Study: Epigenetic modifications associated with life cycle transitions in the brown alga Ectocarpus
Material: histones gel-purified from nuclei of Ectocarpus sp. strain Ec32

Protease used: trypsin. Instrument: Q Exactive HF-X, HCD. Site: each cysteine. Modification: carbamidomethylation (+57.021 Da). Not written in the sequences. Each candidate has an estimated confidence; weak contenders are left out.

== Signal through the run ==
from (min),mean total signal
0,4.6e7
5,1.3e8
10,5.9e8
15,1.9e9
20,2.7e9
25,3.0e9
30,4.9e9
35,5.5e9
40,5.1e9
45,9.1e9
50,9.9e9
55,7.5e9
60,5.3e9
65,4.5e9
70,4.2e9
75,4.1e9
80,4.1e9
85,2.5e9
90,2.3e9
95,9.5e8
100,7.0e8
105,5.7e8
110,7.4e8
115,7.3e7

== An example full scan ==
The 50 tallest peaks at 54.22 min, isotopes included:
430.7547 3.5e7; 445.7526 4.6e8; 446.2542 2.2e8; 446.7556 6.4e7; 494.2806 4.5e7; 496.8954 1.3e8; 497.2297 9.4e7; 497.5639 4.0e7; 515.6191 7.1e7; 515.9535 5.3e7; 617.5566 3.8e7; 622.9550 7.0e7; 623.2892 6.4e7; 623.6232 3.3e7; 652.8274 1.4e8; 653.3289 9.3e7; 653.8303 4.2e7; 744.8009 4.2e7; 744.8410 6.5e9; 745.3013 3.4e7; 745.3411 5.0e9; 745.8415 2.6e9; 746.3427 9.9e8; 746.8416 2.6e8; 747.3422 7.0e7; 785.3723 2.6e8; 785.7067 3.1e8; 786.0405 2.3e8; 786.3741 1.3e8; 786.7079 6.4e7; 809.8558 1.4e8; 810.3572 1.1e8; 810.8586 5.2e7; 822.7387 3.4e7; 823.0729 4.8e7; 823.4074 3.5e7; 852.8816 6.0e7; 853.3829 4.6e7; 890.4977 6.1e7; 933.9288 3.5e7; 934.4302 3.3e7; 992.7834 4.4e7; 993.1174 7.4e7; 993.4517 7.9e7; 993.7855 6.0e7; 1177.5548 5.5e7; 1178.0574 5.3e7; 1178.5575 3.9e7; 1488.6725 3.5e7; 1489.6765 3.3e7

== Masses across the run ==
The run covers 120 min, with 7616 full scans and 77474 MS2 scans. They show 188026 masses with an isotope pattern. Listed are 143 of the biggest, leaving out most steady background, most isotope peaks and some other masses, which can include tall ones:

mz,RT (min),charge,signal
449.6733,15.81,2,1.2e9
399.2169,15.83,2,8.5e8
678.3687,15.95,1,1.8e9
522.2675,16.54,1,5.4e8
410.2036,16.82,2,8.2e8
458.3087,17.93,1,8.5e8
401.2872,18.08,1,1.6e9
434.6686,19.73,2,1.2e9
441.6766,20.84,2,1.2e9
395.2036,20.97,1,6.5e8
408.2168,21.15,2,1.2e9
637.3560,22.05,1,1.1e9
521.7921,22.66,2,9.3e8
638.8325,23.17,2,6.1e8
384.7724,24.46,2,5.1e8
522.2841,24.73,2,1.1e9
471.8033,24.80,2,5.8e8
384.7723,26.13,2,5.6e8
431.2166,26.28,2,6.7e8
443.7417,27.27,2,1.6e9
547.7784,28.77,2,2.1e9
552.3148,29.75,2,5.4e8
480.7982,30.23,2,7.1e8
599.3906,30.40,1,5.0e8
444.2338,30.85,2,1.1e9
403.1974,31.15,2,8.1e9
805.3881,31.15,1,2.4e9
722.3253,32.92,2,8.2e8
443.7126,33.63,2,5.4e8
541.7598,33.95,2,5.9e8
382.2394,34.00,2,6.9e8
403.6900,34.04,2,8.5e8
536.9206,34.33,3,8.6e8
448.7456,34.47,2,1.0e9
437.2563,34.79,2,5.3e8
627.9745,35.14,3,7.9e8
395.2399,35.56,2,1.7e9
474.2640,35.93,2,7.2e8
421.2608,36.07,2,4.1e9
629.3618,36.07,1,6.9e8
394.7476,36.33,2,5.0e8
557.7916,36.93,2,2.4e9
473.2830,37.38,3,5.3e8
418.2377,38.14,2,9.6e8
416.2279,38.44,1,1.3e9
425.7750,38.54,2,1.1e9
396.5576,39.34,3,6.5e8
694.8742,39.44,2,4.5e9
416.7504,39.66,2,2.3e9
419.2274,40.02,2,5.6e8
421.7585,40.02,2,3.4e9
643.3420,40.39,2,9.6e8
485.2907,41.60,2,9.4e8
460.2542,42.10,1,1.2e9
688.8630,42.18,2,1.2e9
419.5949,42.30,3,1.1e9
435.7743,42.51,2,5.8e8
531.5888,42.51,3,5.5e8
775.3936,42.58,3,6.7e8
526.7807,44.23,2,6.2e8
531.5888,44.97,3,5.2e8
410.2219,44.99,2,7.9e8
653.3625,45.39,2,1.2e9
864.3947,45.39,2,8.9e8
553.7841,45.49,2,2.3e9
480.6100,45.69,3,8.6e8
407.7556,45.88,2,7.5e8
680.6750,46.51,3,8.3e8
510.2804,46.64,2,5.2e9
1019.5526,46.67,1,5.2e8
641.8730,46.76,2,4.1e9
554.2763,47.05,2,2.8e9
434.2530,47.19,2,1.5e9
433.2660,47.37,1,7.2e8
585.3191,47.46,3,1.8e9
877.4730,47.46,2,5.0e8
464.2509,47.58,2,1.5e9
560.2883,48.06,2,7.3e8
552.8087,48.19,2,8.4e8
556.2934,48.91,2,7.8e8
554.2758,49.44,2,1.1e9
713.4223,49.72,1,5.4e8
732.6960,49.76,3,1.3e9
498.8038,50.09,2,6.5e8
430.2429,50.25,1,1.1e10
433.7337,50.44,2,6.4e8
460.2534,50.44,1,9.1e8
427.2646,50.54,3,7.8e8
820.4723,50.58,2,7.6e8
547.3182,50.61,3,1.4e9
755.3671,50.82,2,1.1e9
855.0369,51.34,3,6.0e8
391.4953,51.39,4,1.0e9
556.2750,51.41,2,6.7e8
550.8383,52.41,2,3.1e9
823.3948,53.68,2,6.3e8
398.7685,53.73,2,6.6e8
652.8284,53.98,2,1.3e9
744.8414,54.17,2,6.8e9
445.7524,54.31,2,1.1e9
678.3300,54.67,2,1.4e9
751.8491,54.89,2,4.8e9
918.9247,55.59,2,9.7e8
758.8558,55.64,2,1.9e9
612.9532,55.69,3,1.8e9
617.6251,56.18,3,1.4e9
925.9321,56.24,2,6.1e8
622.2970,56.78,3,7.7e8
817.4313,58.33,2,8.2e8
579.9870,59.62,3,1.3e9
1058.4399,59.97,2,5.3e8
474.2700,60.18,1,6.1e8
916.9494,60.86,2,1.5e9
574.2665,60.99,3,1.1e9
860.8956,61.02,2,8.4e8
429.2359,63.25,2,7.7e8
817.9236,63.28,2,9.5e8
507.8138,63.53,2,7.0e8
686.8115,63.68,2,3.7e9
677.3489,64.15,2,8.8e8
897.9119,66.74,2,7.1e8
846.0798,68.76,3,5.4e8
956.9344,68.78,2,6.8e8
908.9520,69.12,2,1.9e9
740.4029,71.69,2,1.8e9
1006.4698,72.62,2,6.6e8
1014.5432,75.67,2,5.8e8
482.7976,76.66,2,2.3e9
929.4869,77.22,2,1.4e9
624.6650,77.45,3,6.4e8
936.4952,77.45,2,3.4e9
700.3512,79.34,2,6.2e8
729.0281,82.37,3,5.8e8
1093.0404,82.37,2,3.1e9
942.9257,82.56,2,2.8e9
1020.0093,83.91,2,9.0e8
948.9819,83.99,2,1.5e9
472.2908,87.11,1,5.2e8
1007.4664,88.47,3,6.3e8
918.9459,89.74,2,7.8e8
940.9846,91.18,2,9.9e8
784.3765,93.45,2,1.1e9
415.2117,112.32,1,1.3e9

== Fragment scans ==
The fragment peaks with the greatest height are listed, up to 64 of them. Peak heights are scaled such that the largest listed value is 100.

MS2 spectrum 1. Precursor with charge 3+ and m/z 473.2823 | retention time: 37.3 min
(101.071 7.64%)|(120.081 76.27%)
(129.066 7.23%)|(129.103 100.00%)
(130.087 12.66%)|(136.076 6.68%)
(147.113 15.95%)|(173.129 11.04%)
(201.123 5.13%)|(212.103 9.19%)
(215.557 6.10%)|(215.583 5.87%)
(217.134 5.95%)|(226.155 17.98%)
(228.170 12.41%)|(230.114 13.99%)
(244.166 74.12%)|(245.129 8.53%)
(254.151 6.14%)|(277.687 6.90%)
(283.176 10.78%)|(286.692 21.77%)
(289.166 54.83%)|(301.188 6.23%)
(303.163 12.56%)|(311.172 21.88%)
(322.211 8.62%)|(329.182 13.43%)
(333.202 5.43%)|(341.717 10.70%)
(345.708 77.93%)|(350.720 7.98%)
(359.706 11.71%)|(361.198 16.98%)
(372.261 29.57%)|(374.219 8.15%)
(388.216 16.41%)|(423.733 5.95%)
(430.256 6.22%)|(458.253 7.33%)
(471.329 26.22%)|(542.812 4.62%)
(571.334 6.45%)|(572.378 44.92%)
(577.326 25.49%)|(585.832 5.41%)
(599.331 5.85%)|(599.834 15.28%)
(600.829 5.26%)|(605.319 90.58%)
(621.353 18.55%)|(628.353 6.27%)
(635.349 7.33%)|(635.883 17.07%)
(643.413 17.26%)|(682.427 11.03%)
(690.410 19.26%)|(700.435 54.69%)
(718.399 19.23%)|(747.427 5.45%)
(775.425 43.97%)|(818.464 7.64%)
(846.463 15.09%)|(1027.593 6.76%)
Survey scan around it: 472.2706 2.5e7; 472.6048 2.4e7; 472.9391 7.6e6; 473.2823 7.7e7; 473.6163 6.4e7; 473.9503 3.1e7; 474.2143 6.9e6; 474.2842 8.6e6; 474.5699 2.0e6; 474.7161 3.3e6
Peptide call: FGRPFLGATVKPK - 99%
Source protein: Ribulose bisphosphate carboxylase large chain (rbcL, D1J7D6)
Matched peaks:
(101.071 7.64%) (internal GA-CO)|(120.081 76.27%) (immonium F)
(129.066 7.23%) (internal GA)|(129.103 100.00%) (y1-H2O+)
(130.087 12.66%) (y1-NH3+)|(136.076 6.68%) (none)
(147.113 15.95%) (y1+)|(173.129 11.04%) (internal TV-CO)
(201.123 5.13%) (internal TV)|(212.103 9.19%) (internal GAT-H2O)
(215.557 6.10%) (none)|(215.583 5.87%) (none)
(217.134 5.95%) (internal PF-CO)|(226.155 17.98%) (y2-H2O+)
(228.170 12.41%) (internal VK)|(230.114 13.99%) (internal GAT)
(244.166 74.12%) (y2+)|(245.129 8.53%) (internal PF)
(254.151 6.14%) (none)|(277.687 6.90%) (y5-H2O++)
(283.176 10.78%) (none)|(286.692 21.77%) (y5++)
(289.166 54.83%) (none)|(301.188 6.23%) (none)
(303.163 12.56%) (b5++)|(311.172 21.88%) (none)
(322.211 8.62%) (y6++)|(329.182 13.43%) (internal GATV)
(333.202 5.43%) (a3+)|(341.717 10.70%) (y7-H2O++)
(345.708 77.93%) (none)|(350.720 7.98%) (y7++)
(359.706 11.71%) (b6++)|(361.198 16.98%) (b3+)
(372.261 29.57%) (y3+)|(374.219 8.15%) (none)
(388.216 16.41%) (b7++)|(423.733 5.95%) (b8++)
(430.256 6.22%) (a4+)|(458.253 7.33%) (b4+)
(471.329 26.22%) (y4+)|(542.812 4.62%) (none)
(571.334 6.45%) (none)|(572.378 44.92%) (y5+)
(577.326 25.49%) (a5+)|(585.832 5.41%) (none)
(599.331 5.85%) (none)|(599.834 15.28%) (none)
(600.829 5.26%) (none)|(605.319 90.58%) (b5+)
(621.353 18.55%) (none)|(628.353 6.27%) (none)
(635.349 7.33%) (none)|(635.883 17.07%) (y12++)
(643.413 17.26%) (y6+)|(682.427 11.03%) (y7-H2O+)
(690.410 19.26%) (a6+)|(700.435 54.69%) (y7+)
(718.399 19.23%) (b6+)|(747.427 5.45%) (a7+)
(775.425 43.97%) (b7+)|(818.464 7.64%) (a8+)
(846.463 15.09%) (b8+)|(1027.593 6.76%) (none)

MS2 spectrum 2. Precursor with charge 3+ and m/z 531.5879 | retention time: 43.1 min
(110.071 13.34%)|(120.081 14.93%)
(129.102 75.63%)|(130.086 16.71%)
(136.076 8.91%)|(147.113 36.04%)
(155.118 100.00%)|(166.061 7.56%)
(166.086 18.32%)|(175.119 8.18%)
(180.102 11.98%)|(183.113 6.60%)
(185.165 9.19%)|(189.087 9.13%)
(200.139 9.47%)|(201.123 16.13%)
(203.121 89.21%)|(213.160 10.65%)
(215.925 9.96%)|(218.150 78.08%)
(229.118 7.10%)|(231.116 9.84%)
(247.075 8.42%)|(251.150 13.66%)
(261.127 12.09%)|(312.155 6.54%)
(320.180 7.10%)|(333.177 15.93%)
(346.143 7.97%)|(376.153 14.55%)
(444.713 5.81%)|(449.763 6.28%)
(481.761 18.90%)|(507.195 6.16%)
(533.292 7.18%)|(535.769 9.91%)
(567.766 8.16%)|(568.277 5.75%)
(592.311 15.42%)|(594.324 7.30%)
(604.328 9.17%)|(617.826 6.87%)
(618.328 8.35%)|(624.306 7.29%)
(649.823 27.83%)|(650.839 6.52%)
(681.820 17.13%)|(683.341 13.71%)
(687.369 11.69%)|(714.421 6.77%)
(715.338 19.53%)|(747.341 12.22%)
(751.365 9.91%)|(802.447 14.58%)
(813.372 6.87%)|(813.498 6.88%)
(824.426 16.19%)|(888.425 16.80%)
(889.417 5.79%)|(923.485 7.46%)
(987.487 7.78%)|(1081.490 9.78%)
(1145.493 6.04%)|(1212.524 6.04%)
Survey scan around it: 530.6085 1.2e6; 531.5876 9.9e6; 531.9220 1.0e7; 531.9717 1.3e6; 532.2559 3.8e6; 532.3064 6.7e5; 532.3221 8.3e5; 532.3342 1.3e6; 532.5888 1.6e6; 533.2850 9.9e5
Peptide call: VMDLM(+15.99)VHM(+15.99)ATVDAK - 99%
Source protein: Glyceraldehyde-3-phosphate dehydrogenase (GAP, D7FSU9)
Matched peaks:
(110.071 13.34%) (immonium H)|(120.081 14.93%) (none)
(129.102 75.63%) (y1-H2O+)|(130.086 16.71%) (y1-NH3+)
(136.076 8.91%) (none)|(147.113 36.04%) (y1+)
(155.118 100.00%) (none)|(166.061 7.56%) (none)
(166.086 18.32%) (none)|(175.119 8.18%) (none)
(180.102 11.98%) (none)|(183.113 6.60%) (none)
(185.165 9.19%) (none)|(189.087 9.13%) (none)
(200.139 9.47%) (y2-H2O+)|(201.123 16.13%) (y2-NH3+)
(203.121 89.21%) (a2+)|(213.160 10.65%) (none)
(215.925 9.96%) (none)|(218.150 78.08%) (y2+)
(229.118 7.10%) (none)|(231.116 9.84%) (b2+)
(247.075 8.42%) (none)|(251.150 13.66%) (none)
(261.127 12.09%) (none)|(312.155 6.54%) (none)
(320.180 7.10%) (none)|(333.177 15.93%) (y3+)
(346.143 7.97%) (b3+)|(376.153 14.55%) (internal DLM(+15.99))
(444.713 5.81%) (y8++)|(449.763 6.28%) (none)
(481.761 18.90%) (none)|(507.195 6.16%) (internal MDLM(+15.99))
(533.292 7.18%) (y5+)|(535.769 9.91%) (y10-CH4SO++)
(567.766 8.16%) (y10++)|(568.277 5.75%) (none)
(592.311 15.42%) (y11-CH4SO++)|(594.324 7.30%) (none)
(604.328 9.17%) (y6+)|(617.826 6.87%) (none)
(618.328 8.35%) (none)|(624.306 7.29%) (y11++)
(649.823 27.83%) (y12-CH4SO++)|(650.839 6.52%) (none)
(681.820 17.13%) (y12++)|(683.341 13.71%) (none)
(687.369 11.69%) (y7-CH4SO+)|(714.421 6.77%) (none)
(715.338 19.53%) (y13-CH4SO++)|(747.341 12.22%) (y13++)
(751.365 9.91%) (y7+)|(802.447 14.58%) (none)
(813.372 6.87%) (none)|(813.498 6.88%) (none)
(824.426 16.19%) (y8-CH4SO+)|(888.425 16.80%) (y8+)
(889.417 5.79%) (none)|(923.485 7.46%) (none)
(987.487 7.78%) (y9+)|(1081.490 9.78%) (none)
(1145.493 6.04%) (none)|(1212.524 6.04%) (none)

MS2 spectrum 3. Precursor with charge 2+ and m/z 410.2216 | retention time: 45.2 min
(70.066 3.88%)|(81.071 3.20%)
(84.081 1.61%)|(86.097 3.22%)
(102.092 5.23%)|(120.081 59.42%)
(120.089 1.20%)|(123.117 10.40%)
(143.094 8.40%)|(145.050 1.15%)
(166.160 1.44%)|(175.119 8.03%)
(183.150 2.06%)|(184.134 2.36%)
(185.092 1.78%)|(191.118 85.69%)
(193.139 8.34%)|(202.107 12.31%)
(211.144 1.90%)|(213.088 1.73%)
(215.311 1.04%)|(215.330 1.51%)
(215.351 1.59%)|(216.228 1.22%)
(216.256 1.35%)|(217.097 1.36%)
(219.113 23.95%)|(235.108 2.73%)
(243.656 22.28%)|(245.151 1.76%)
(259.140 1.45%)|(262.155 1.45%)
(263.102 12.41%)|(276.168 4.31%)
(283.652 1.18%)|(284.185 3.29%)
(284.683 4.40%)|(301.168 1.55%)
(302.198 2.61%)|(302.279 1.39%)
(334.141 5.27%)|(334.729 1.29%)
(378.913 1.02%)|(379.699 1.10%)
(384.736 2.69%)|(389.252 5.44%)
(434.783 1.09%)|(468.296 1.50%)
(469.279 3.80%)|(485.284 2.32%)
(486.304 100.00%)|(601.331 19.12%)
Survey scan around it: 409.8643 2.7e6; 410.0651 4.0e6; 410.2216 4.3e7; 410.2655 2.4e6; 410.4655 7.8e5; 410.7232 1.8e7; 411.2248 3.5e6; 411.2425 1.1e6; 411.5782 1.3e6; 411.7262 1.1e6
Peptide call: AFDPLTR - 98%
Source protein: Alkaline phosphatase (Esi_0016_0048, D7FLI4)
Matched peaks:
(70.066 3.88%) (immonium P)|(81.071 3.20%) (none)
(84.081 1.61%) (none)|(86.097 3.22%) (immonium L/I)
(102.092 5.23%) (none)|(120.081 59.42%) (immonium F)
(120.089 1.20%) (none)|(123.117 10.40%) (none)
(143.094 8.40%) (none)|(145.050 1.15%) (none)
(166.160 1.44%) (none)|(175.119 8.03%) (y1+)
(183.150 2.06%) (internal PL-CO)|(184.134 2.36%) (none)
(185.092 1.78%) (internal DP-CO)|(191.118 85.69%) (a2+)
(193.139 8.34%) (none)|(202.107 12.31%) (none)
(211.144 1.90%) (internal PL)|(213.088 1.73%) (internal DP)
(215.311 1.04%) (none)|(215.330 1.51%) (none)
(215.351 1.59%) (none)|(216.228 1.22%) (none)
(216.256 1.35%) (none)|(217.097 1.36%) (none)
(219.113 23.95%) (b2+)|(235.108 2.73%) (internal FD-CO)
(243.656 22.28%) (y4++)|(245.151 1.76%) (none)
(259.140 1.45%) (y2-NH3+)|(262.155 1.45%) (none)
(263.102 12.41%) (internal FD)|(276.168 4.31%) (y2+)
(283.652 1.18%) (none)|(284.185 3.29%) (none)
(284.683 4.40%) (none)|(301.168 1.55%) (y5++)
(302.198 2.61%) (none)|(302.279 1.39%) (none)
(334.141 5.27%) (b3+)|(334.729 1.29%) (none)
(378.913 1.02%) (none)|(379.699 1.10%) (none)
(384.736 2.69%) (none)|(389.252 5.44%) (y3+)
(434.783 1.09%) (none)|(468.296 1.50%) (y4-H2O+)
(469.279 3.80%) (y4-NH3+)|(485.284 2.32%) (none)
(486.304 100.00%) (y4+)|(601.331 19.12%) (y5+)

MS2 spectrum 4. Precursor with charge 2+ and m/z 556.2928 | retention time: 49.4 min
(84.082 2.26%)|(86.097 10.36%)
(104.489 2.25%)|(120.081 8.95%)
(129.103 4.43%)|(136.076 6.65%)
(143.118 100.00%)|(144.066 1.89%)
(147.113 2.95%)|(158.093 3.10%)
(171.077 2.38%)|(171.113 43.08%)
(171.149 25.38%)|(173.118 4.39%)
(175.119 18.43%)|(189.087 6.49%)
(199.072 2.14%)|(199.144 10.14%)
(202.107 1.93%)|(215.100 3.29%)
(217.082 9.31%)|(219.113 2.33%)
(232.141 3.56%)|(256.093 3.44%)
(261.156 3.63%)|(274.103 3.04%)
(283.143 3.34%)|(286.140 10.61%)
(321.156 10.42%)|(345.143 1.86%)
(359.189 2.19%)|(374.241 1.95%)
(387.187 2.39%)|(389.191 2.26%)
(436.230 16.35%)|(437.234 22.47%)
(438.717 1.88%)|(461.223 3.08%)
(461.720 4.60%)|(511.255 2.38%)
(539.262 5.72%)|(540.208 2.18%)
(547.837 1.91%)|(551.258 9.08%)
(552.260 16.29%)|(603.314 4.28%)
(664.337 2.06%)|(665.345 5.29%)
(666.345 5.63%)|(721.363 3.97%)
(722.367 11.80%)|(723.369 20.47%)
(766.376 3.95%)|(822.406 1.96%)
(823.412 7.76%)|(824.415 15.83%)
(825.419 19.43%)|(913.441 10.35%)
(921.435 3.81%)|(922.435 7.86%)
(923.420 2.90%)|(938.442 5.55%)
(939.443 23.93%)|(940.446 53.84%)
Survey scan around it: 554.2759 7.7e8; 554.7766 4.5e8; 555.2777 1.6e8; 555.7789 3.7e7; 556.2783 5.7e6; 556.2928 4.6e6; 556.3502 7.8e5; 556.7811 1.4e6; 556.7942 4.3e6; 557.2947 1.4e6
Peptide call: VVFYNDLNK - 85%
Source protein: Voltage dependent anion channel (VDAC, D8LG27)
Matched peaks:
(84.082 2.26%) (immonium K-NH3)|(86.097 10.36%) (immonium L/I)
(104.489 2.25%) (none)|(120.081 8.95%) (immonium F)
(129.103 4.43%) (y1-H2O+)|(136.076 6.65%) (immonium Y)
(143.118 100.00%) (none)|(144.066 1.89%) (none)
(147.113 2.95%) (y1+)|(158.093 3.10%) (none)
(171.077 2.38%) (none)|(171.113 43.08%) (none)
(171.149 25.38%) (a2+)|(173.118 4.39%) (none)
(175.119 18.43%) (none)|(189.087 6.49%) (none)
(199.072 2.14%) (none)|(199.144 10.14%) (b2+)
(202.107 1.93%) (none)|(215.100 3.29%) (none)
(217.082 9.31%) (none)|(219.113 2.33%) (none)
(232.141 3.56%) (none)|(256.093 3.44%) (none)
(261.156 3.63%) (y2+)|(274.103 3.04%) (none)
(283.143 3.34%) (none)|(286.140 10.61%) (none)
(321.156 10.42%) (none)|(345.143 1.86%) (none)
(359.189 2.19%) (none)|(374.241 1.95%) (y3+)
(387.187 2.39%) (none)|(389.191 2.26%) (none)
(436.230 16.35%) (none)|(437.234 22.47%) (none)
(438.717 1.88%) (none)|(461.223 3.08%) (none)
(461.720 4.60%) (none)|(511.255 2.38%) (none)
(539.262 5.72%) (none)|(540.208 2.18%) (none)
(547.837 1.91%) (none)|(551.258 9.08%) (none)
(552.260 16.29%) (none)|(603.314 4.28%) (y5+)
(664.337 2.06%) (none)|(665.345 5.29%) (none)
(666.345 5.63%) (none)|(721.363 3.97%) (none)
(722.367 11.80%) (none)|(723.369 20.47%) (none)
(766.376 3.95%) (y6+)|(822.406 1.96%) (none)
(823.412 7.76%) (none)|(824.415 15.83%) (none)
(825.419 19.43%) (none)|(913.441 10.35%) (y7+)
(921.435 3.81%) (none)|(922.435 7.86%) (none)
(923.420 2.90%) (none)|(938.442 5.55%) (none)
(939.443 23.93%) (none)|(940.446 53.84%) (none)

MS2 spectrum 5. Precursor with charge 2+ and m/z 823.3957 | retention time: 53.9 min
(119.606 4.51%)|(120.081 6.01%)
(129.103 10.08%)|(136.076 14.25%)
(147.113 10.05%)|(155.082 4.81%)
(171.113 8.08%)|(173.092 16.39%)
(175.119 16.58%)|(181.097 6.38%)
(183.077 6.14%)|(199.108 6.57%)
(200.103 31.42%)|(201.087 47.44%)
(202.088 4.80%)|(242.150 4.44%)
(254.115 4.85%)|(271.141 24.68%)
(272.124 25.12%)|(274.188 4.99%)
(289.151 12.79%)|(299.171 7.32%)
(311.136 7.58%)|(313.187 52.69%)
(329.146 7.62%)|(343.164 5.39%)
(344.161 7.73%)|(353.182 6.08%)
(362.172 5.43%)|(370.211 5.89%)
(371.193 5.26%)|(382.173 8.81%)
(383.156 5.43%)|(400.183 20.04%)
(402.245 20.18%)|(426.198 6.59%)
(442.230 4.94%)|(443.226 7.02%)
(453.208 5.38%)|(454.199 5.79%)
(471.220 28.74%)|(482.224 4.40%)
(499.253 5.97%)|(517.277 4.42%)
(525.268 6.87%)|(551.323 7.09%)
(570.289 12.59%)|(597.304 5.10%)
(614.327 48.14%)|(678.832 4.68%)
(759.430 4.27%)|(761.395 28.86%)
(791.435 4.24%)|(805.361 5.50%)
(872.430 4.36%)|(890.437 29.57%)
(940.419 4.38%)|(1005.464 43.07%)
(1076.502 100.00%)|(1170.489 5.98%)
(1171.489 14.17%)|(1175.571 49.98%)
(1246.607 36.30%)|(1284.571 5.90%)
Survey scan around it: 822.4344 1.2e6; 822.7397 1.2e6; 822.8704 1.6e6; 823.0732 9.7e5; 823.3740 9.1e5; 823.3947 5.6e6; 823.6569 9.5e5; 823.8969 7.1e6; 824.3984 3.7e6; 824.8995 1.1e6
Peptide call: AEAQAVADEFPDQVR - 99%
Source protein: Uncharacterized protein (Esi_0103_0021, D8LCE7)
Matched peaks:
(119.606 4.51%) (none)|(120.081 6.01%) (immonium F)
(129.103 10.08%) (none)|(136.076 14.25%) (none)
(147.113 10.05%) (none)|(155.082 4.81%) (none)
(171.113 8.08%) (internal AV)|(173.092 16.39%) (a2+)
(175.119 16.58%) (y1+)|(181.097 6.38%) (none)
(183.077 6.14%) (b2-H2O+)|(199.108 6.57%) (none)
(200.103 31.42%) (internal AQ)|(201.087 47.44%) (b2+)
(202.088 4.80%) (none)|(242.150 4.44%) (internal AVA)
(254.115 4.85%) (b3-H2O+)|(271.141 24.68%) (internal AQA)
(272.124 25.12%) (b3+)|(274.188 4.99%) (y2+)
(289.151 12.79%) (none)|(299.171 7.32%) (internal QAV)
(311.136 7.58%) (internal EAQ-H2O)|(313.187 52.69%) (none)
(329.146 7.62%) (internal EAQ)|(343.164 5.39%) (internal DQV)
(344.161 7.73%) (none)|(353.182 6.08%) (none)
(362.172 5.43%) (none)|(370.211 5.89%) (internal AQAV)
(371.193 5.26%) (none)|(382.173 8.81%) (b4-H2O+)
(383.156 5.43%) (b4-NH3+)|(400.183 20.04%) (b4+)
(402.245 20.18%) (y3+)|(426.198 6.59%) (none)
(442.230 4.94%) (none)|(443.226 7.02%) (a5+)
(453.208 5.38%) (b5-H2O+)|(454.199 5.79%) (none)
(471.220 28.74%) (b5+)|(482.224 4.40%) (none)
(499.253 5.97%) (none)|(517.277 4.42%) (y4+)
(525.268 6.87%) (none)|(551.323 7.09%) (none)
(570.289 12.59%) (b6+)|(597.304 5.10%) (y5-NH3+)
(614.327 48.14%) (y5+)|(678.832 4.68%) (y12-H2O++)
(759.430 4.27%) (none)|(761.395 28.86%) (y6+)
(791.435 4.24%) (none)|(805.361 5.50%) (none)
(872.430 4.36%) (y7-H2O+)|(890.437 29.57%) (y7+)
(940.419 4.38%) (none)|(1005.464 43.07%) (y8+)
(1076.502 100.00%) (y9+)|(1170.489 5.98%) (none)
(1171.489 14.17%) (none)|(1175.571 49.98%) (y10+)
(1246.607 36.30%) (y11+)|(1284.571 5.90%) (none)

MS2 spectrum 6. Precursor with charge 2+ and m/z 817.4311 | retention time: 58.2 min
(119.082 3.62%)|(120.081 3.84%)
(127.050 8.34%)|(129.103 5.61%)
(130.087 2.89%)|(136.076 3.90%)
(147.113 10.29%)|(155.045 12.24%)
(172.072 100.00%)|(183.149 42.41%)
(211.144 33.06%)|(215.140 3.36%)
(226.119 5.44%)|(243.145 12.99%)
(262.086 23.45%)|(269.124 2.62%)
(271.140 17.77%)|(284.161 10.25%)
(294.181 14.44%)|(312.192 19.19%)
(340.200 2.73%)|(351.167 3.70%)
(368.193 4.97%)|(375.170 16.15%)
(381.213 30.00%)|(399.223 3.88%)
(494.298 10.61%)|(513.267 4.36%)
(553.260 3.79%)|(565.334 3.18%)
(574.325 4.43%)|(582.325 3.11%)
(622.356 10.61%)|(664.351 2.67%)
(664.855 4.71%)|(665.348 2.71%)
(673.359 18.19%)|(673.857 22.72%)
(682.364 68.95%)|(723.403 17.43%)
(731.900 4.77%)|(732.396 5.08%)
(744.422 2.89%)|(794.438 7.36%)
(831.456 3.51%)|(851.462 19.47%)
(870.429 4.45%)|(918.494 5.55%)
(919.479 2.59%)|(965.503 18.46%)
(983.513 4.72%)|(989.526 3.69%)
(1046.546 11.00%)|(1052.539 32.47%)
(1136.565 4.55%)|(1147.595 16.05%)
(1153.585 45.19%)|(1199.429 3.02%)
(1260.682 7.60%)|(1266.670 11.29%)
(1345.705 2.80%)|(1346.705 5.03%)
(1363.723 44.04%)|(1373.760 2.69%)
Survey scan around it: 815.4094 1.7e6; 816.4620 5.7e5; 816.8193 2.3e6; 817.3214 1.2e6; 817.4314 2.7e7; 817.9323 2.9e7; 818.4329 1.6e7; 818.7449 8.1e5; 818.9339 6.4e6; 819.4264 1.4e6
Peptide call: GNVPLTSNGATGAISFK - 99%
Source protein: Adhesin domain-containing protein (Esi_0024_0144, D8LJ91)
Matched peaks:
(119.082 3.62%) (none)|(120.081 3.84%) (immonium F)
(127.050 8.34%) (none)|(129.103 5.61%) (y1-H2O+)
(130.087 2.89%) (y1-NH3+)|(136.076 3.90%) (none)
(147.113 10.29%) (y1+)|(155.045 12.24%) (b2-NH3+)
(172.072 100.00%) (b2+)|(183.149 42.41%) (internal PL-CO)
(211.144 33.06%) (internal PL)|(215.140 3.36%) (internal LT)
(226.119 5.44%) (none)|(243.145 12.99%) (a3+)
(262.086 23.45%) (none)|(269.124 2.62%) (none)
(271.140 17.77%) (b3+)|(284.161 10.25%) (none)
(294.181 14.44%) (y2+)|(312.192 19.19%) (internal PLT)
(340.200 2.73%) (a4+)|(351.167 3.70%) (b4-NH3+)
(368.193 4.97%) (b4+)|(375.170 16.15%) (none)
(381.213 30.00%) (y3+)|(399.223 3.88%) (internal PLTS)
(494.298 10.61%) (y4+)|(513.267 4.36%) (internal PLTSN)
(553.260 3.79%) (none)|(565.334 3.18%) (y5+)
(574.325 4.43%) (none)|(582.325 3.11%) (b6+)
(622.356 10.61%) (y6+)|(664.351 2.67%) (none)
(664.855 4.71%) (none)|(665.348 2.71%) (none)
(673.359 18.19%) (y14-H2O++)|(673.857 22.72%) (y14-NH3++)
(682.364 68.95%) (y14++)|(723.403 17.43%) (y7+)
(731.900 4.77%) (y15++)|(732.396 5.08%) (y15++ isotope)
(744.422 2.89%) (none)|(794.438 7.36%) (y8+)
(831.456 3.51%) (none)|(851.462 19.47%) (y9+)
(870.429 4.45%) (none)|(918.494 5.55%) (none)
(919.479 2.59%) (none)|(965.503 18.46%) (y10+)
(983.513 4.72%) (none)|(989.526 3.69%) (none)
(1046.546 11.00%) (none)|(1052.539 32.47%) (y11+)
(1136.565 4.55%) (y12-NH3+)|(1147.595 16.05%) (none)
(1153.585 45.19%) (y12+)|(1199.429 3.02%) (none)
(1260.682 7.60%) (none)|(1266.670 11.29%) (y13+)
(1345.705 2.80%) (y14-H2O+)|(1346.705 5.03%) (y14-NH3+)
(1363.723 44.04%) (y14+)|(1373.760 2.69%) (none)

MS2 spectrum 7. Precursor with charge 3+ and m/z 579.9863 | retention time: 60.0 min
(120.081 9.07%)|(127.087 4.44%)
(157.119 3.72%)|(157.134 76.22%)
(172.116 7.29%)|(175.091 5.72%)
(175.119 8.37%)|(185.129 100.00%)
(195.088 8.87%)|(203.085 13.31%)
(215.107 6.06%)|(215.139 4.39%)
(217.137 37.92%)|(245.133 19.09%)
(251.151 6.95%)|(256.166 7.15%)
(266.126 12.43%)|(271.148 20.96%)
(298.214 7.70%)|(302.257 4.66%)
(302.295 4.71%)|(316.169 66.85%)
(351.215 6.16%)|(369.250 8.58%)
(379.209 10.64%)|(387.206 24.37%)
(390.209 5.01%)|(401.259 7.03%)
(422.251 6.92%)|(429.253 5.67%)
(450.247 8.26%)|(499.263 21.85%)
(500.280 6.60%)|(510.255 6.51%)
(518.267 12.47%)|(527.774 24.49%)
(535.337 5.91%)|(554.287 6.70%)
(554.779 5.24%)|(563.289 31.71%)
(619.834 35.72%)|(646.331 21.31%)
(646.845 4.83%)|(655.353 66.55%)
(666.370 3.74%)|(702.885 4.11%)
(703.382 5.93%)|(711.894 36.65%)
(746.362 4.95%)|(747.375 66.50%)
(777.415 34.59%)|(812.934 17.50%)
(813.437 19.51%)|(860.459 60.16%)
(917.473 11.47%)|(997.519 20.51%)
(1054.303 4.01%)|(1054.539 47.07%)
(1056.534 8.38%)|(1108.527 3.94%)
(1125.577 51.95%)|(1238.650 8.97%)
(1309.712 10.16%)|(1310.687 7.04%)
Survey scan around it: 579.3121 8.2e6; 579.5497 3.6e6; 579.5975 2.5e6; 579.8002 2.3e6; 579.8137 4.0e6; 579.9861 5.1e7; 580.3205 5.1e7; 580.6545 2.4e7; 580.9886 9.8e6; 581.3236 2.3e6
Peptide call: IAMLAIAGHLTQQNTR - 99%
Source protein: Light harvesting complex protein (LHCP48, D8LNK6)
Matched peaks:
(120.081 9.07%) (none)|(127.087 4.44%) (none)
(157.119 3.72%) (none)|(157.134 76.22%) (a2+)
(172.116 7.29%) (none)|(175.091 5.72%) (internal AM-CO)
(175.119 8.37%) (y1+)|(185.129 100.00%) (b2+)
(195.088 8.87%) (internal GH)|(203.085 13.31%) (internal AM)
(215.107 6.06%) (none)|(215.139 4.39%) (internal LT)
(217.137 37.92%) (internal ML-CO)|(245.133 19.09%) (internal ML)
(251.151 6.95%) (internal HL)|(256.166 7.15%) (internal AIA)
(266.126 12.43%) (internal AGH)|(271.148 20.96%) (none)
(298.214 7.70%) (internal LAI)|(302.257 4.66%) (none)
(302.295 4.71%) (none)|(316.169 66.85%) (b3+)
(351.215 6.16%) (none)|(369.250 8.58%) (internal LAIA)
(379.209 10.64%) (internal IAGH)|(387.206 24.37%) (internal AMLA)
(390.209 5.01%) (y3+)|(401.259 7.03%) (a4+)
(422.251 6.92%) (none)|(429.253 5.67%) (b4+)
(450.247 8.26%) (none)|(499.263 21.85%) (y8++)
(500.280 6.60%) (none)|(510.255 6.51%) (none)
(518.267 12.47%) (y4+)|(527.774 24.49%) (y9++)
(535.337 5.91%) (none)|(554.287 6.70%) (y10-H2O++)
(554.779 5.24%) (y10-NH3++)|(563.289 31.71%) (y10++)
(619.834 35.72%) (y11++)|(646.331 21.31%) (y5+)
(646.845 4.83%) (y12-NH3++)|(655.353 66.55%) (y12++)
(666.370 3.74%) (none)|(702.885 4.11%) (y13-H2O++)
(703.382 5.93%) (y13-NH3++)|(711.894 36.65%) (y13++)
(746.362 4.95%) (none)|(747.375 66.50%) (y6+)
(777.415 34.59%) (y14++)|(812.934 17.50%) (y15++)
(813.437 19.51%) (y15++ isotope)|(860.459 60.16%) (y7+)
(917.473 11.47%) (none)|(997.519 20.51%) (y8+)
(1054.303 4.01%) (none)|(1054.539 47.07%) (y9+)
(1056.534 8.38%) (none)|(1108.527 3.94%) (none)
(1125.577 51.95%) (y10+)|(1238.650 8.97%) (y11+)
(1309.712 10.16%) (none)|(1310.687 7.04%) (none)

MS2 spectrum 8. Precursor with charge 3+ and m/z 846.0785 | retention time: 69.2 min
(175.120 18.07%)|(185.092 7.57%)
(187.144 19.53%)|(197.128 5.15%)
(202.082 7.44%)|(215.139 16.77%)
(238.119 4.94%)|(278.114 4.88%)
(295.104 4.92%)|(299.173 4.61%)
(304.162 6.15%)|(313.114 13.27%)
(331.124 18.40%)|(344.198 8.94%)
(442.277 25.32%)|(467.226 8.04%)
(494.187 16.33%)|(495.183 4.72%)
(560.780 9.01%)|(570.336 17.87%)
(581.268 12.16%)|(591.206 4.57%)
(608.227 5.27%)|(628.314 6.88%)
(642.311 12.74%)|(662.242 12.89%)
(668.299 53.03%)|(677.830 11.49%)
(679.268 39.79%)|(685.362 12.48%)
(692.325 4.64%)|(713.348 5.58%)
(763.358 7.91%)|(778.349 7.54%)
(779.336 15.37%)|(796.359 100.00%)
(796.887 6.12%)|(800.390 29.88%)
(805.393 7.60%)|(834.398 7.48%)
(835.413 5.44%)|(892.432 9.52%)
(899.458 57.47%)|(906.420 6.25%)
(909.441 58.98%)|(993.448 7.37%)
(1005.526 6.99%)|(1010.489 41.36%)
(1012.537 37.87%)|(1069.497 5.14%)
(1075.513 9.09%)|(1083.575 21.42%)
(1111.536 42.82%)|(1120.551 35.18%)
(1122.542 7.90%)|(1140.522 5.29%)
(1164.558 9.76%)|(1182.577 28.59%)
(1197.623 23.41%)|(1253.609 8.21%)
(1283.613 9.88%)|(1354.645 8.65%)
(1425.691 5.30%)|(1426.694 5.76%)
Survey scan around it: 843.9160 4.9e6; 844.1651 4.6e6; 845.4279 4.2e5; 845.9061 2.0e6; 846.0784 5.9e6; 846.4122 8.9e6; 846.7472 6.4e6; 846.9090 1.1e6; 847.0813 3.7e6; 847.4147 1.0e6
Peptide call: LTFTEKDGIDYAATTIQSNYER - 99%
Source protein: Manganese stabilising protein (PsbO, D8LG03)
Matched peaks:
(175.120 18.07%) (y1+)|(185.092 7.57%) (none)
(187.144 19.53%) (a2+)|(197.128 5.15%) (b2-H2O+)
(202.082 7.44%) (internal SN)|(215.139 16.77%) (b2+)
(238.119 4.94%) (none)|(278.114 4.88%) (internal NY)
(295.104 4.92%) (none)|(299.173 4.61%) (none)
(304.162 6.15%) (y2+)|(313.114 13.27%) (none)
(331.124 18.40%) (none)|(344.198 8.94%) (b3-H2O+)
(442.277 25.32%) (none)|(467.226 8.04%) (y3+)
(494.187 16.33%) (internal SNYE)|(495.183 4.72%) (none)
(560.780 9.01%) (b10++)|(570.336 17.87%) (none)
(581.268 12.16%) (y4+)|(591.206 4.57%) (none)
(608.227 5.27%) (none)|(628.314 6.88%) (none)
(642.311 12.74%) (b11++)|(662.242 12.89%) (none)
(668.299 53.03%) (y5+)|(677.830 11.49%) (b12++)
(679.268 39.79%) (none)|(685.362 12.48%) (none)
(692.325 4.64%) (none)|(713.348 5.58%) (b13++)
(763.358 7.91%) (none)|(778.349 7.54%) (y6-H2O+)
(779.336 15.37%) (y6-NH3+)|(796.359 100.00%) (y6+)
(796.887 6.12%) (none)|(800.390 29.88%) (none)
(805.393 7.60%) (b15-H2O++)|(834.398 7.48%) (none)
(835.413 5.44%) (b7+)|(892.432 9.52%) (b8+)
(899.458 57.47%) (none)|(906.420 6.25%) (none)
(909.441 58.98%) (y7+)|(993.448 7.37%) (none)
(1005.526 6.99%) (b9+)|(1010.489 41.36%) (y8+)
(1012.537 37.87%) (none)|(1069.497 5.14%) (none)
(1075.513 9.09%) (none)|(1083.575 21.42%) (none)
(1111.536 42.82%) (y9+)|(1120.551 35.18%) (b10+)
(1122.542 7.90%) (none)|(1140.522 5.29%) (none)
(1164.558 9.76%) (y10-H2O+)|(1182.577 28.59%) (y10+)
(1197.623 23.41%) (none)|(1253.609 8.21%) (y11+)
(1283.613 9.88%) (b11+)|(1354.645 8.65%) (b12+)
(1425.691 5.30%) (b13+)|(1426.694 5.76%) (b13+ isotope)

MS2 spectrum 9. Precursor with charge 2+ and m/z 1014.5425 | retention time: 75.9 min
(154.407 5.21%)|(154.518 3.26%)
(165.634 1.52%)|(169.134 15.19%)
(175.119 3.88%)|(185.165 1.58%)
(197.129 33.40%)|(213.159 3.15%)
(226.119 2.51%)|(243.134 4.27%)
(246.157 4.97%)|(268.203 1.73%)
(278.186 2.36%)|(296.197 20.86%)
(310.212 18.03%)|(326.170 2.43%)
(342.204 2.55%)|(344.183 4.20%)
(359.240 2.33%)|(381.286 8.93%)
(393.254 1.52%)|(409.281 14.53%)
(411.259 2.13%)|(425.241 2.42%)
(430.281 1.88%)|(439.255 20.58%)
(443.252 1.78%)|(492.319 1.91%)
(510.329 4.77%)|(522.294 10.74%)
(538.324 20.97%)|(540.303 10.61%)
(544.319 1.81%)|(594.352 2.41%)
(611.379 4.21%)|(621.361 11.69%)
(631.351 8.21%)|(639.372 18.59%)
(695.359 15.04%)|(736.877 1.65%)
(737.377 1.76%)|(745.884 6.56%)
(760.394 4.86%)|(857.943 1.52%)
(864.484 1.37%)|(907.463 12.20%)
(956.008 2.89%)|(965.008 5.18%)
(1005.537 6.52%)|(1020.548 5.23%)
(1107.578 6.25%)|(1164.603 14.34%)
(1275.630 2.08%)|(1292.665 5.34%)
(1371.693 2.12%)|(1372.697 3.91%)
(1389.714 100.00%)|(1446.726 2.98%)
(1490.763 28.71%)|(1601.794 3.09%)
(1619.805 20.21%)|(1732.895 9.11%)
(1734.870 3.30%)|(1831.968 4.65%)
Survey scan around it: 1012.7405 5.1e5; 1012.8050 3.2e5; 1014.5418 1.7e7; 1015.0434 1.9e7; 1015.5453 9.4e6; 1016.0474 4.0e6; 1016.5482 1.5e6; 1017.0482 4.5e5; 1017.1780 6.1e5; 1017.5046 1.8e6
Peptide call: VPVLETPQGSIFESNAIAR - 99%
Source protein: Eukaryotic elongation factor-1 B gamma (EEF1Bgamma, D7G6C4)
Matched peaks:
(154.407 5.21%) (none)|(154.518 3.26%) (none)
(165.634 1.52%) (none)|(169.134 15.19%) (a2+)
(175.119 3.88%) (y1+)|(185.165 1.58%) (internal VL-CO)
(197.129 33.40%) (b2+)|(213.159 3.15%) (internal VL)
(226.119 2.51%) (internal PQ)|(243.134 4.27%) (internal LE)
(246.157 4.97%) (y2+)|(268.203 1.73%) (a3+)
(278.186 2.36%) (b3-H2O+)|(296.197 20.86%) (b3+)
(310.212 18.03%) (internal PVL)|(326.170 2.43%) (internal LET-H2O)
(342.204 2.55%) (internal VLE)|(344.183 4.20%) (internal LET)
(359.240 2.33%) (y3+)|(381.286 8.93%) (a4+)
(393.254 1.52%) (none)|(409.281 14.53%) (b4+)
(411.259 2.13%) (none)|(425.241 2.42%) (none)
(430.281 1.88%) (y4+)|(439.255 20.58%) (internal PVLE)
(443.252 1.78%) (internal VLET)|(492.319 1.91%) (none)
(510.329 4.77%) (a5+)|(522.294 10.74%) (none)
(538.324 20.97%) (b5+)|(540.303 10.61%) (internal PVLET)
(544.319 1.81%) (y5+)|(594.352 2.41%) (none)
(611.379 4.21%) (a6+)|(621.361 11.69%) (b6-H2O+)
(631.351 8.21%) (y6+)|(639.372 18.59%) (b6+)
(695.359 15.04%) (y13++)|(736.877 1.65%) (y14-H2O++)
(737.377 1.76%) (y14-NH3++)|(745.884 6.56%) (y14++)
(760.394 4.86%) (y7+)|(857.943 1.52%) (y16-H2O++)
(864.484 1.37%) (b8+)|(907.463 12.20%) (y8+)
(956.008 2.89%) (y18-H2O++)|(965.008 5.18%) (y18++)
(1005.537 6.52%) (parent-H2O++)|(1020.548 5.23%) (y9+)
(1107.578 6.25%) (y10+)|(1164.603 14.34%) (y11+)
(1275.630 2.08%) (y12-NH3+)|(1292.665 5.34%) (y12+)
(1371.693 2.12%) (y13-H2O+)|(1372.697 3.91%) (y13-NH3+)
(1389.714 100.00%) (y13+)|(1446.726 2.98%) (none)
(1490.763 28.71%) (y14+)|(1601.794 3.09%) (y15-H2O+)
(1619.805 20.21%) (y15+)|(1732.895 9.11%) (y16+)
(1734.870 3.30%) (none)|(1831.968 4.65%) (y17+)

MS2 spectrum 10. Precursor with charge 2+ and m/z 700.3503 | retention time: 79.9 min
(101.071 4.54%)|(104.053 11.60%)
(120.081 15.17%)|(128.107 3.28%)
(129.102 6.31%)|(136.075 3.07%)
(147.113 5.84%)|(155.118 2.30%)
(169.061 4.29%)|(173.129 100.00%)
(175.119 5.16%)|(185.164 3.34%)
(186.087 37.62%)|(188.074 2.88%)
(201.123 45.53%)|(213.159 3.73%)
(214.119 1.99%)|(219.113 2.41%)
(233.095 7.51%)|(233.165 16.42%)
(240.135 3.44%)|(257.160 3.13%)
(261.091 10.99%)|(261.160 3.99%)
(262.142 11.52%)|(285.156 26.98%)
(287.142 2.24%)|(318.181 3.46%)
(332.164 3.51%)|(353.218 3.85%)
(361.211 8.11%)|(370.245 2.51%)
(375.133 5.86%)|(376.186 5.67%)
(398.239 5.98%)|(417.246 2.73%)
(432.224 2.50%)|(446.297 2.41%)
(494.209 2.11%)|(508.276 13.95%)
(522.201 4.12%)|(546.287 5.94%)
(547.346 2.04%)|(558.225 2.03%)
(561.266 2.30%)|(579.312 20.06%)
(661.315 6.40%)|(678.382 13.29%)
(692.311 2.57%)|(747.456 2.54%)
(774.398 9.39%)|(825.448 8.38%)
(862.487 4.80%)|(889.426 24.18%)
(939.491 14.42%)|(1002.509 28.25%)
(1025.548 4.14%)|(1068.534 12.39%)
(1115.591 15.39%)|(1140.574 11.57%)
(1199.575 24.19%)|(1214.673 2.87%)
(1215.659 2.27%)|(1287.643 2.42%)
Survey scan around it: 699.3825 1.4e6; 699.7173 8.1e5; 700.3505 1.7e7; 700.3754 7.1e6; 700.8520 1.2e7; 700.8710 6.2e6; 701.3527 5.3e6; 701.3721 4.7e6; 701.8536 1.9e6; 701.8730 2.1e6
Peptide call: TVMENFVAFVDK - 99%
Source protein: Albumin (ALB, P02769, Bos taurus), a common contaminant
Matched peaks:
(101.071 4.54%) (none)|(104.053 11.60%) (immonium M)
(120.081 15.17%) (immonium F)|(128.107 3.28%) (none)
(129.102 6.31%) (y1-H2O+)|(136.075 3.07%) (none)
(147.113 5.84%) (y1+)|(155.118 2.30%) (none)
(169.061 4.29%) (none)|(173.129 100.00%) (a2+)
(175.119 5.16%) (none)|(185.164 3.34%) (none)
(186.087 37.62%) (none)|(188.074 2.88%) (none)
(201.123 45.53%) (b2+)|(213.159 3.73%) (none)
(214.119 1.99%) (none)|(219.113 2.41%) (internal AF)
(233.095 7.51%) (internal ME-CO)|(233.165 16.42%) (none)
(240.135 3.44%) (none)|(257.160 3.13%) (none)
(261.091 10.99%) (internal ME)|(261.160 3.99%) (none)
(262.142 11.52%) (y2+)|(285.156 26.98%) (none)
(287.142 2.24%) (none)|(318.181 3.46%) (internal FVA)
(332.164 3.51%) (b3+)|(353.218 3.85%) (none)
(361.211 8.11%) (y3+)|(370.245 2.51%) (none)
(375.133 5.86%) (internal MEN)|(376.186 5.67%) (none)
(398.239 5.98%) (none)|(417.246 2.73%) (none)
(432.224 2.50%) (internal NFVA)|(446.297 2.41%) (none)
(494.209 2.11%) (none)|(508.276 13.95%) (y4+)
(522.201 4.12%) (internal MENF)|(546.287 5.94%) (none)
(547.346 2.04%) (none)|(558.225 2.03%) (b5-NH3+)
(561.266 2.30%) (none)|(579.312 20.06%) (y5+)
(661.315 6.40%) (none)|(678.382 13.29%) (y6+)
(692.311 2.57%) (none)|(747.456 2.54%) (none)
(774.398 9.39%) (none)|(825.448 8.38%) (y7+)
(862.487 4.80%) (none)|(889.426 24.18%) (none)
(939.491 14.42%) (y8+)|(1002.509 28.25%) (none)
(1025.548 4.14%) (none)|(1068.534 12.39%) (y9+)
(1115.591 15.39%) (none)|(1140.574 11.57%) (none)
(1199.575 24.19%) (y10+)|(1214.673 2.87%) (none)
(1215.659 2.27%) (none)|(1287.643 2.42%) (none)
Another precursor seems to contribute: LFDYDTVTSVLK, charge 2, m/z 700.87; its peaks: 261.160: b2+; 376.186: b3+; 446.297: y4+; 547.346: y5+; 747.456: y7+; 862.487: y8+; 1025.548: y9+; 1140.574: y10+; 1287.643: y11+

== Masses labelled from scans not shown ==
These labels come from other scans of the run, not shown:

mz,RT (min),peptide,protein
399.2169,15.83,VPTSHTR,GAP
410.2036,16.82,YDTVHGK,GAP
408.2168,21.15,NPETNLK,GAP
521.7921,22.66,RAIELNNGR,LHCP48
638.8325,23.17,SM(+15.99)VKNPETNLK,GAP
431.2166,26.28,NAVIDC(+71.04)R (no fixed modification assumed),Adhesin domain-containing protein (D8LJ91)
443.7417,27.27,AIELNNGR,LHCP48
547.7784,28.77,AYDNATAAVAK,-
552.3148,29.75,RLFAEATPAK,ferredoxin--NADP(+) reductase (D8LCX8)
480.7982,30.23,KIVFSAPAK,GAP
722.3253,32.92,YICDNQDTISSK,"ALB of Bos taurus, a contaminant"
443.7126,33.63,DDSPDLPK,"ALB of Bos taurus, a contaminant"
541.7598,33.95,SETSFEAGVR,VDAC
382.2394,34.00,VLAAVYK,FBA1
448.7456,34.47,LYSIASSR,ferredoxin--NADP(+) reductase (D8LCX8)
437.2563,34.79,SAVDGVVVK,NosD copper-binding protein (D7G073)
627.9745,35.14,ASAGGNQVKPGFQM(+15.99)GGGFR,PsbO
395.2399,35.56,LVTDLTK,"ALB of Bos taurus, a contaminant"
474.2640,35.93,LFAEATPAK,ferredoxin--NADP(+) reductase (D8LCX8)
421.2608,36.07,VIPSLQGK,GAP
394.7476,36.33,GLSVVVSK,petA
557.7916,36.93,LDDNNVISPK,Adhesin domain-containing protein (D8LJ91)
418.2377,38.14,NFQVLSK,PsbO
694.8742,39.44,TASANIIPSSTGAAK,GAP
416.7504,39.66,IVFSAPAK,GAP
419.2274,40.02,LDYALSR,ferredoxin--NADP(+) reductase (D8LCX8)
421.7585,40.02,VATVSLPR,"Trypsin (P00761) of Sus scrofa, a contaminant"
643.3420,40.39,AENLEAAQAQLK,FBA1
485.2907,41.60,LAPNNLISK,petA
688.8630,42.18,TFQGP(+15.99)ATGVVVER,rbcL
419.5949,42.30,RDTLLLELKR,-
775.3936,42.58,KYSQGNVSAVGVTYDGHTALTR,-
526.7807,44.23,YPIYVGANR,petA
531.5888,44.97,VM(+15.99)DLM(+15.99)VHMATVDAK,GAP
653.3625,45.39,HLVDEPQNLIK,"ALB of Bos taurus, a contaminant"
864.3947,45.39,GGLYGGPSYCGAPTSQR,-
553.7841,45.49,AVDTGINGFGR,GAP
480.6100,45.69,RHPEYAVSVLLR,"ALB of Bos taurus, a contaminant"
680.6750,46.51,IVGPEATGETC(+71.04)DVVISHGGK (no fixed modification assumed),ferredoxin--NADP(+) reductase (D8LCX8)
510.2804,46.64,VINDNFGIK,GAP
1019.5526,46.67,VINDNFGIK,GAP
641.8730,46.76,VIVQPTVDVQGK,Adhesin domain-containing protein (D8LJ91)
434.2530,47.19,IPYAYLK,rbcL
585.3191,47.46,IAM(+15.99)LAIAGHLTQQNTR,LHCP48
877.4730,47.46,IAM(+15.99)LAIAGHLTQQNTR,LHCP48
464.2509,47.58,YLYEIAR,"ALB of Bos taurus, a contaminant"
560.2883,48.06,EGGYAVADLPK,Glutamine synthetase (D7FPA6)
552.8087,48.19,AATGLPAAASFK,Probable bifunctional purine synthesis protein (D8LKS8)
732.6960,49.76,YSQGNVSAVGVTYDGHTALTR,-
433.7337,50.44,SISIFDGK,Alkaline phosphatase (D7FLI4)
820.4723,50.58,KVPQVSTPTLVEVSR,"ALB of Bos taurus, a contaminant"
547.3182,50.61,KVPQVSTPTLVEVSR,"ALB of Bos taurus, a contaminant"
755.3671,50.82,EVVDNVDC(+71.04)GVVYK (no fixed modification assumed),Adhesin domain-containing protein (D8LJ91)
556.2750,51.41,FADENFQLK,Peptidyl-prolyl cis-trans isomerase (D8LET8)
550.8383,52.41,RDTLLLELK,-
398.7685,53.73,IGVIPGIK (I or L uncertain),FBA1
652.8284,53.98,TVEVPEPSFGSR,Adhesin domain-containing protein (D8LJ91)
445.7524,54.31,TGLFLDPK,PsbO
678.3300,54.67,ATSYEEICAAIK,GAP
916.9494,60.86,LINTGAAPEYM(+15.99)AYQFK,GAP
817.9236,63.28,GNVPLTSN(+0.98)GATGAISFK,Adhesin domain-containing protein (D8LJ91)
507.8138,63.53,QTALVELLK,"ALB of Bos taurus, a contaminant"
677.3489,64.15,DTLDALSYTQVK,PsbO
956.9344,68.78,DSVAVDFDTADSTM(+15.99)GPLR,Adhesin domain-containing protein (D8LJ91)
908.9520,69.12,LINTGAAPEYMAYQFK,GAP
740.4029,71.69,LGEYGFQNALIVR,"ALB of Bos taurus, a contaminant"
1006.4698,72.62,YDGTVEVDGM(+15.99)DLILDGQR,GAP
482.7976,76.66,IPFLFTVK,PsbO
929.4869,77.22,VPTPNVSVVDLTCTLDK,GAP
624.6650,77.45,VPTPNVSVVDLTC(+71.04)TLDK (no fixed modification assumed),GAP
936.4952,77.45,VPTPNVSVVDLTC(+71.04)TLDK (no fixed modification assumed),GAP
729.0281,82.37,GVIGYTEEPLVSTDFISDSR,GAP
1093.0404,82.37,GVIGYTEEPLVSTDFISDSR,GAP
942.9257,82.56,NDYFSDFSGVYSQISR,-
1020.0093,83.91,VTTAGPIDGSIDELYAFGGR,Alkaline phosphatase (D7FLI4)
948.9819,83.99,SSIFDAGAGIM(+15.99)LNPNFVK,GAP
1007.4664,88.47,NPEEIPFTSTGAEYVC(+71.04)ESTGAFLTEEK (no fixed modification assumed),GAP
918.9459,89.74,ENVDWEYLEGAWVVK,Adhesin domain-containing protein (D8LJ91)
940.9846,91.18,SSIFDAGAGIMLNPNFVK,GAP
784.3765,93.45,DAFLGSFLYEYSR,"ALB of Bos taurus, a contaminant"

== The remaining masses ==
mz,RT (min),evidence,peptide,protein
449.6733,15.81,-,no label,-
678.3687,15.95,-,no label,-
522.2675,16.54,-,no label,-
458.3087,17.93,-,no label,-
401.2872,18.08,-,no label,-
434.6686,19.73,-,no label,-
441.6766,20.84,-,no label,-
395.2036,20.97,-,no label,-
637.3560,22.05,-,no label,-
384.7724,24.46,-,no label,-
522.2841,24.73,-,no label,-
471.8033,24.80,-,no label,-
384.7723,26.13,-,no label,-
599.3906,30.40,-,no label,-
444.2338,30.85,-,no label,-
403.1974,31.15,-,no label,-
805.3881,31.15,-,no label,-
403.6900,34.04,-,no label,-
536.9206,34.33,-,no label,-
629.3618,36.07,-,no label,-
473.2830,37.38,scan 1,FGRPFLGATVKPK,rbcL
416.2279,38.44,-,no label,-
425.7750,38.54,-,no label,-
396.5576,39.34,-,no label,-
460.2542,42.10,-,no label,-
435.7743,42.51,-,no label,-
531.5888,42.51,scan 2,VMDLM(+15.99)VHM(+15.99)ATVDAK,GAP
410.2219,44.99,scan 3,AFDPLTR,Alkaline phosphatase (D7FLI4)
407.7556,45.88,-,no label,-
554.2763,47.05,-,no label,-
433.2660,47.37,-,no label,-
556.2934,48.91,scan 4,VVFYNDLNK,VDAC
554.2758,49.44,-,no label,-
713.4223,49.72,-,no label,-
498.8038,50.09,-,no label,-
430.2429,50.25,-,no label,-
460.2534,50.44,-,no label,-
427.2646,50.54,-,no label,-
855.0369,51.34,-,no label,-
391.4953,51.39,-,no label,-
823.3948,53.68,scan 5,AEAQAVADEFPDQVR,Uncharacterized protein (D8LCE7)
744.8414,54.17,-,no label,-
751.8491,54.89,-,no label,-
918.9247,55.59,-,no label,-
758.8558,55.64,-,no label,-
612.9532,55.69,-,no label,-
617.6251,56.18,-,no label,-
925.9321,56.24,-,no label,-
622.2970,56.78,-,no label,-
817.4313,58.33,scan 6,GNVPLTSNGATGAISFK,Adhesin domain-containing protein (D8LJ91)
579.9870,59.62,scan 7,IAMLAIAGHLTQQNTR,LHCP48
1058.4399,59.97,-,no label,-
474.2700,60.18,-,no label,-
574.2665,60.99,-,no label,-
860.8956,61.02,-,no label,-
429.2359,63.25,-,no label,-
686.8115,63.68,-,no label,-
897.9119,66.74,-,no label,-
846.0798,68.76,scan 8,LTFTEKDGIDYAATTIQSNYER,PsbO
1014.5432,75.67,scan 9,VPVLETPQGSIFESNAIAR,EEF1Bgamma
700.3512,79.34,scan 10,TVMENFVAFVDK,"ALB of Bos taurus, a contaminant"
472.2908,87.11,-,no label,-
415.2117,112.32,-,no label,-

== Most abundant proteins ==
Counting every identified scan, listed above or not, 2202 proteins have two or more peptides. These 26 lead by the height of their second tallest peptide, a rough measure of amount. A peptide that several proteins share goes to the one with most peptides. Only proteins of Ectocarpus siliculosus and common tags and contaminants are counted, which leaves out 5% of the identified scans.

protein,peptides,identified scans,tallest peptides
"Glyceraldehyde-3-phosphate dehydrogenase (GAP, D7FSU9)",124,1255,5.2e9 4.5e9 4.1e9
"Adhesin domain-containing protein (Esi_0024_0144, D8LJ91)",63,500,4.1e9 2.4e9 1.3e9
"Albumin (ALB, P02769, Bos taurus), a common contaminant",105,486,1.8e9 1.7e9 1.7e9
"Light harvesting complex protein (LHCP48, D8LNK6)",71,341,1.8e9 1.6e9 9.5e8
"Ribulose bisphosphate carboxylase large chain (rbcL, D1J7D6)",71,264,1.5e9 1.2e9 5.3e8
"Manganese stabilising protein (PsbO, D8LG03)",57,351,2.3e9 1.1e9 9.6e8
"ferredoxin--NADP(+) reductase (Esi_0112_0005, D8LCX8)",53,225,1.0e9 8.3e8 7.2e8
"Alkaline phosphatase (Esi_0016_0048, D7FLI4)",58,208,9.0e8 7.9e8 6.4e8
"Fructose-bisphosphate aldolase (FBA1, D7FNZ9)",45,200,9.6e8 6.9e8 6.6e8
"Cytochrome f (petA, D1J7B1)",34,97,9.4e8 6.2e8 5.0e8
"Voltage dependent anion channel (VDAC, D8LG27)",30,144,7.8e8 5.9e8 4.0e8
"ATP synthase subunit beta, chloroplastic (atpB, D1J7B4)",40,205,5.3e8 4.8e8 4.1e8
"Eukaryotic elongation factor-1 B gamma (EEF1Bgamma, D7G6C4)",38,123,5.8e8 4.7e8 3.1e8
"ATP synthase gamma chain, chloroplastic (ATP, D8LBF0)",35,128,4.7e8 4.5e8 3.6e8
"Histone H4 (Esi_0442_0011, D7G188)",19,53,6.7e8 4.5e8 3.3e8
"Uncharacterized protein (Esi_0103_0021, D8LCE7)",33,128,6.3e8 3.9e8 3.0e8
"Superoxide dismutase (Esi_0056_0049, D8LPY1)",18,98,4.3e8 3.8e8 3.7e8
"Elongation factor 1-alpha (EEF1A2, D7FZS6)",34,122,5.1e8 3.7e8 1.4e8
"Uncharacterized protein (Esi_0042_0127, D7G0T4)",31,78,4.9e8 3.7e8 3.0e8
"NosD copper-binding protein (Esi_0395_0016, D7G073)",30,93,5.3e8 3.4e8 2.3e8
"NAD(P)-binding domain-containing protein (Esi_0120_0054, D7FIH3)",74,190,4.0e8 3.3e8 2.8e8
"ATP synthase subunit alpha, chloroplastic (atpA, D1J797)",41,115,3.8e8 3.2e8 2.9e8
"Trypsin (P00761, Sus scrofa), a common contaminant",10,53,3.4e9 2.9e8 1.8e8
"Peptidyl-prolyl cis-trans isomerase (Esi_0014_0052, D8LET8)",17,48,6.7e8 2.9e8 1.9e8
"Photosystem I reaction center subunit III (psaF, D1J7A8)",15,41,4.6e8 2.9e8 2.0e8
"Uncharacterized protein (Esi_0012_0107, D8LDI8)",14,38,3.8e8 2.9e8 2.8e8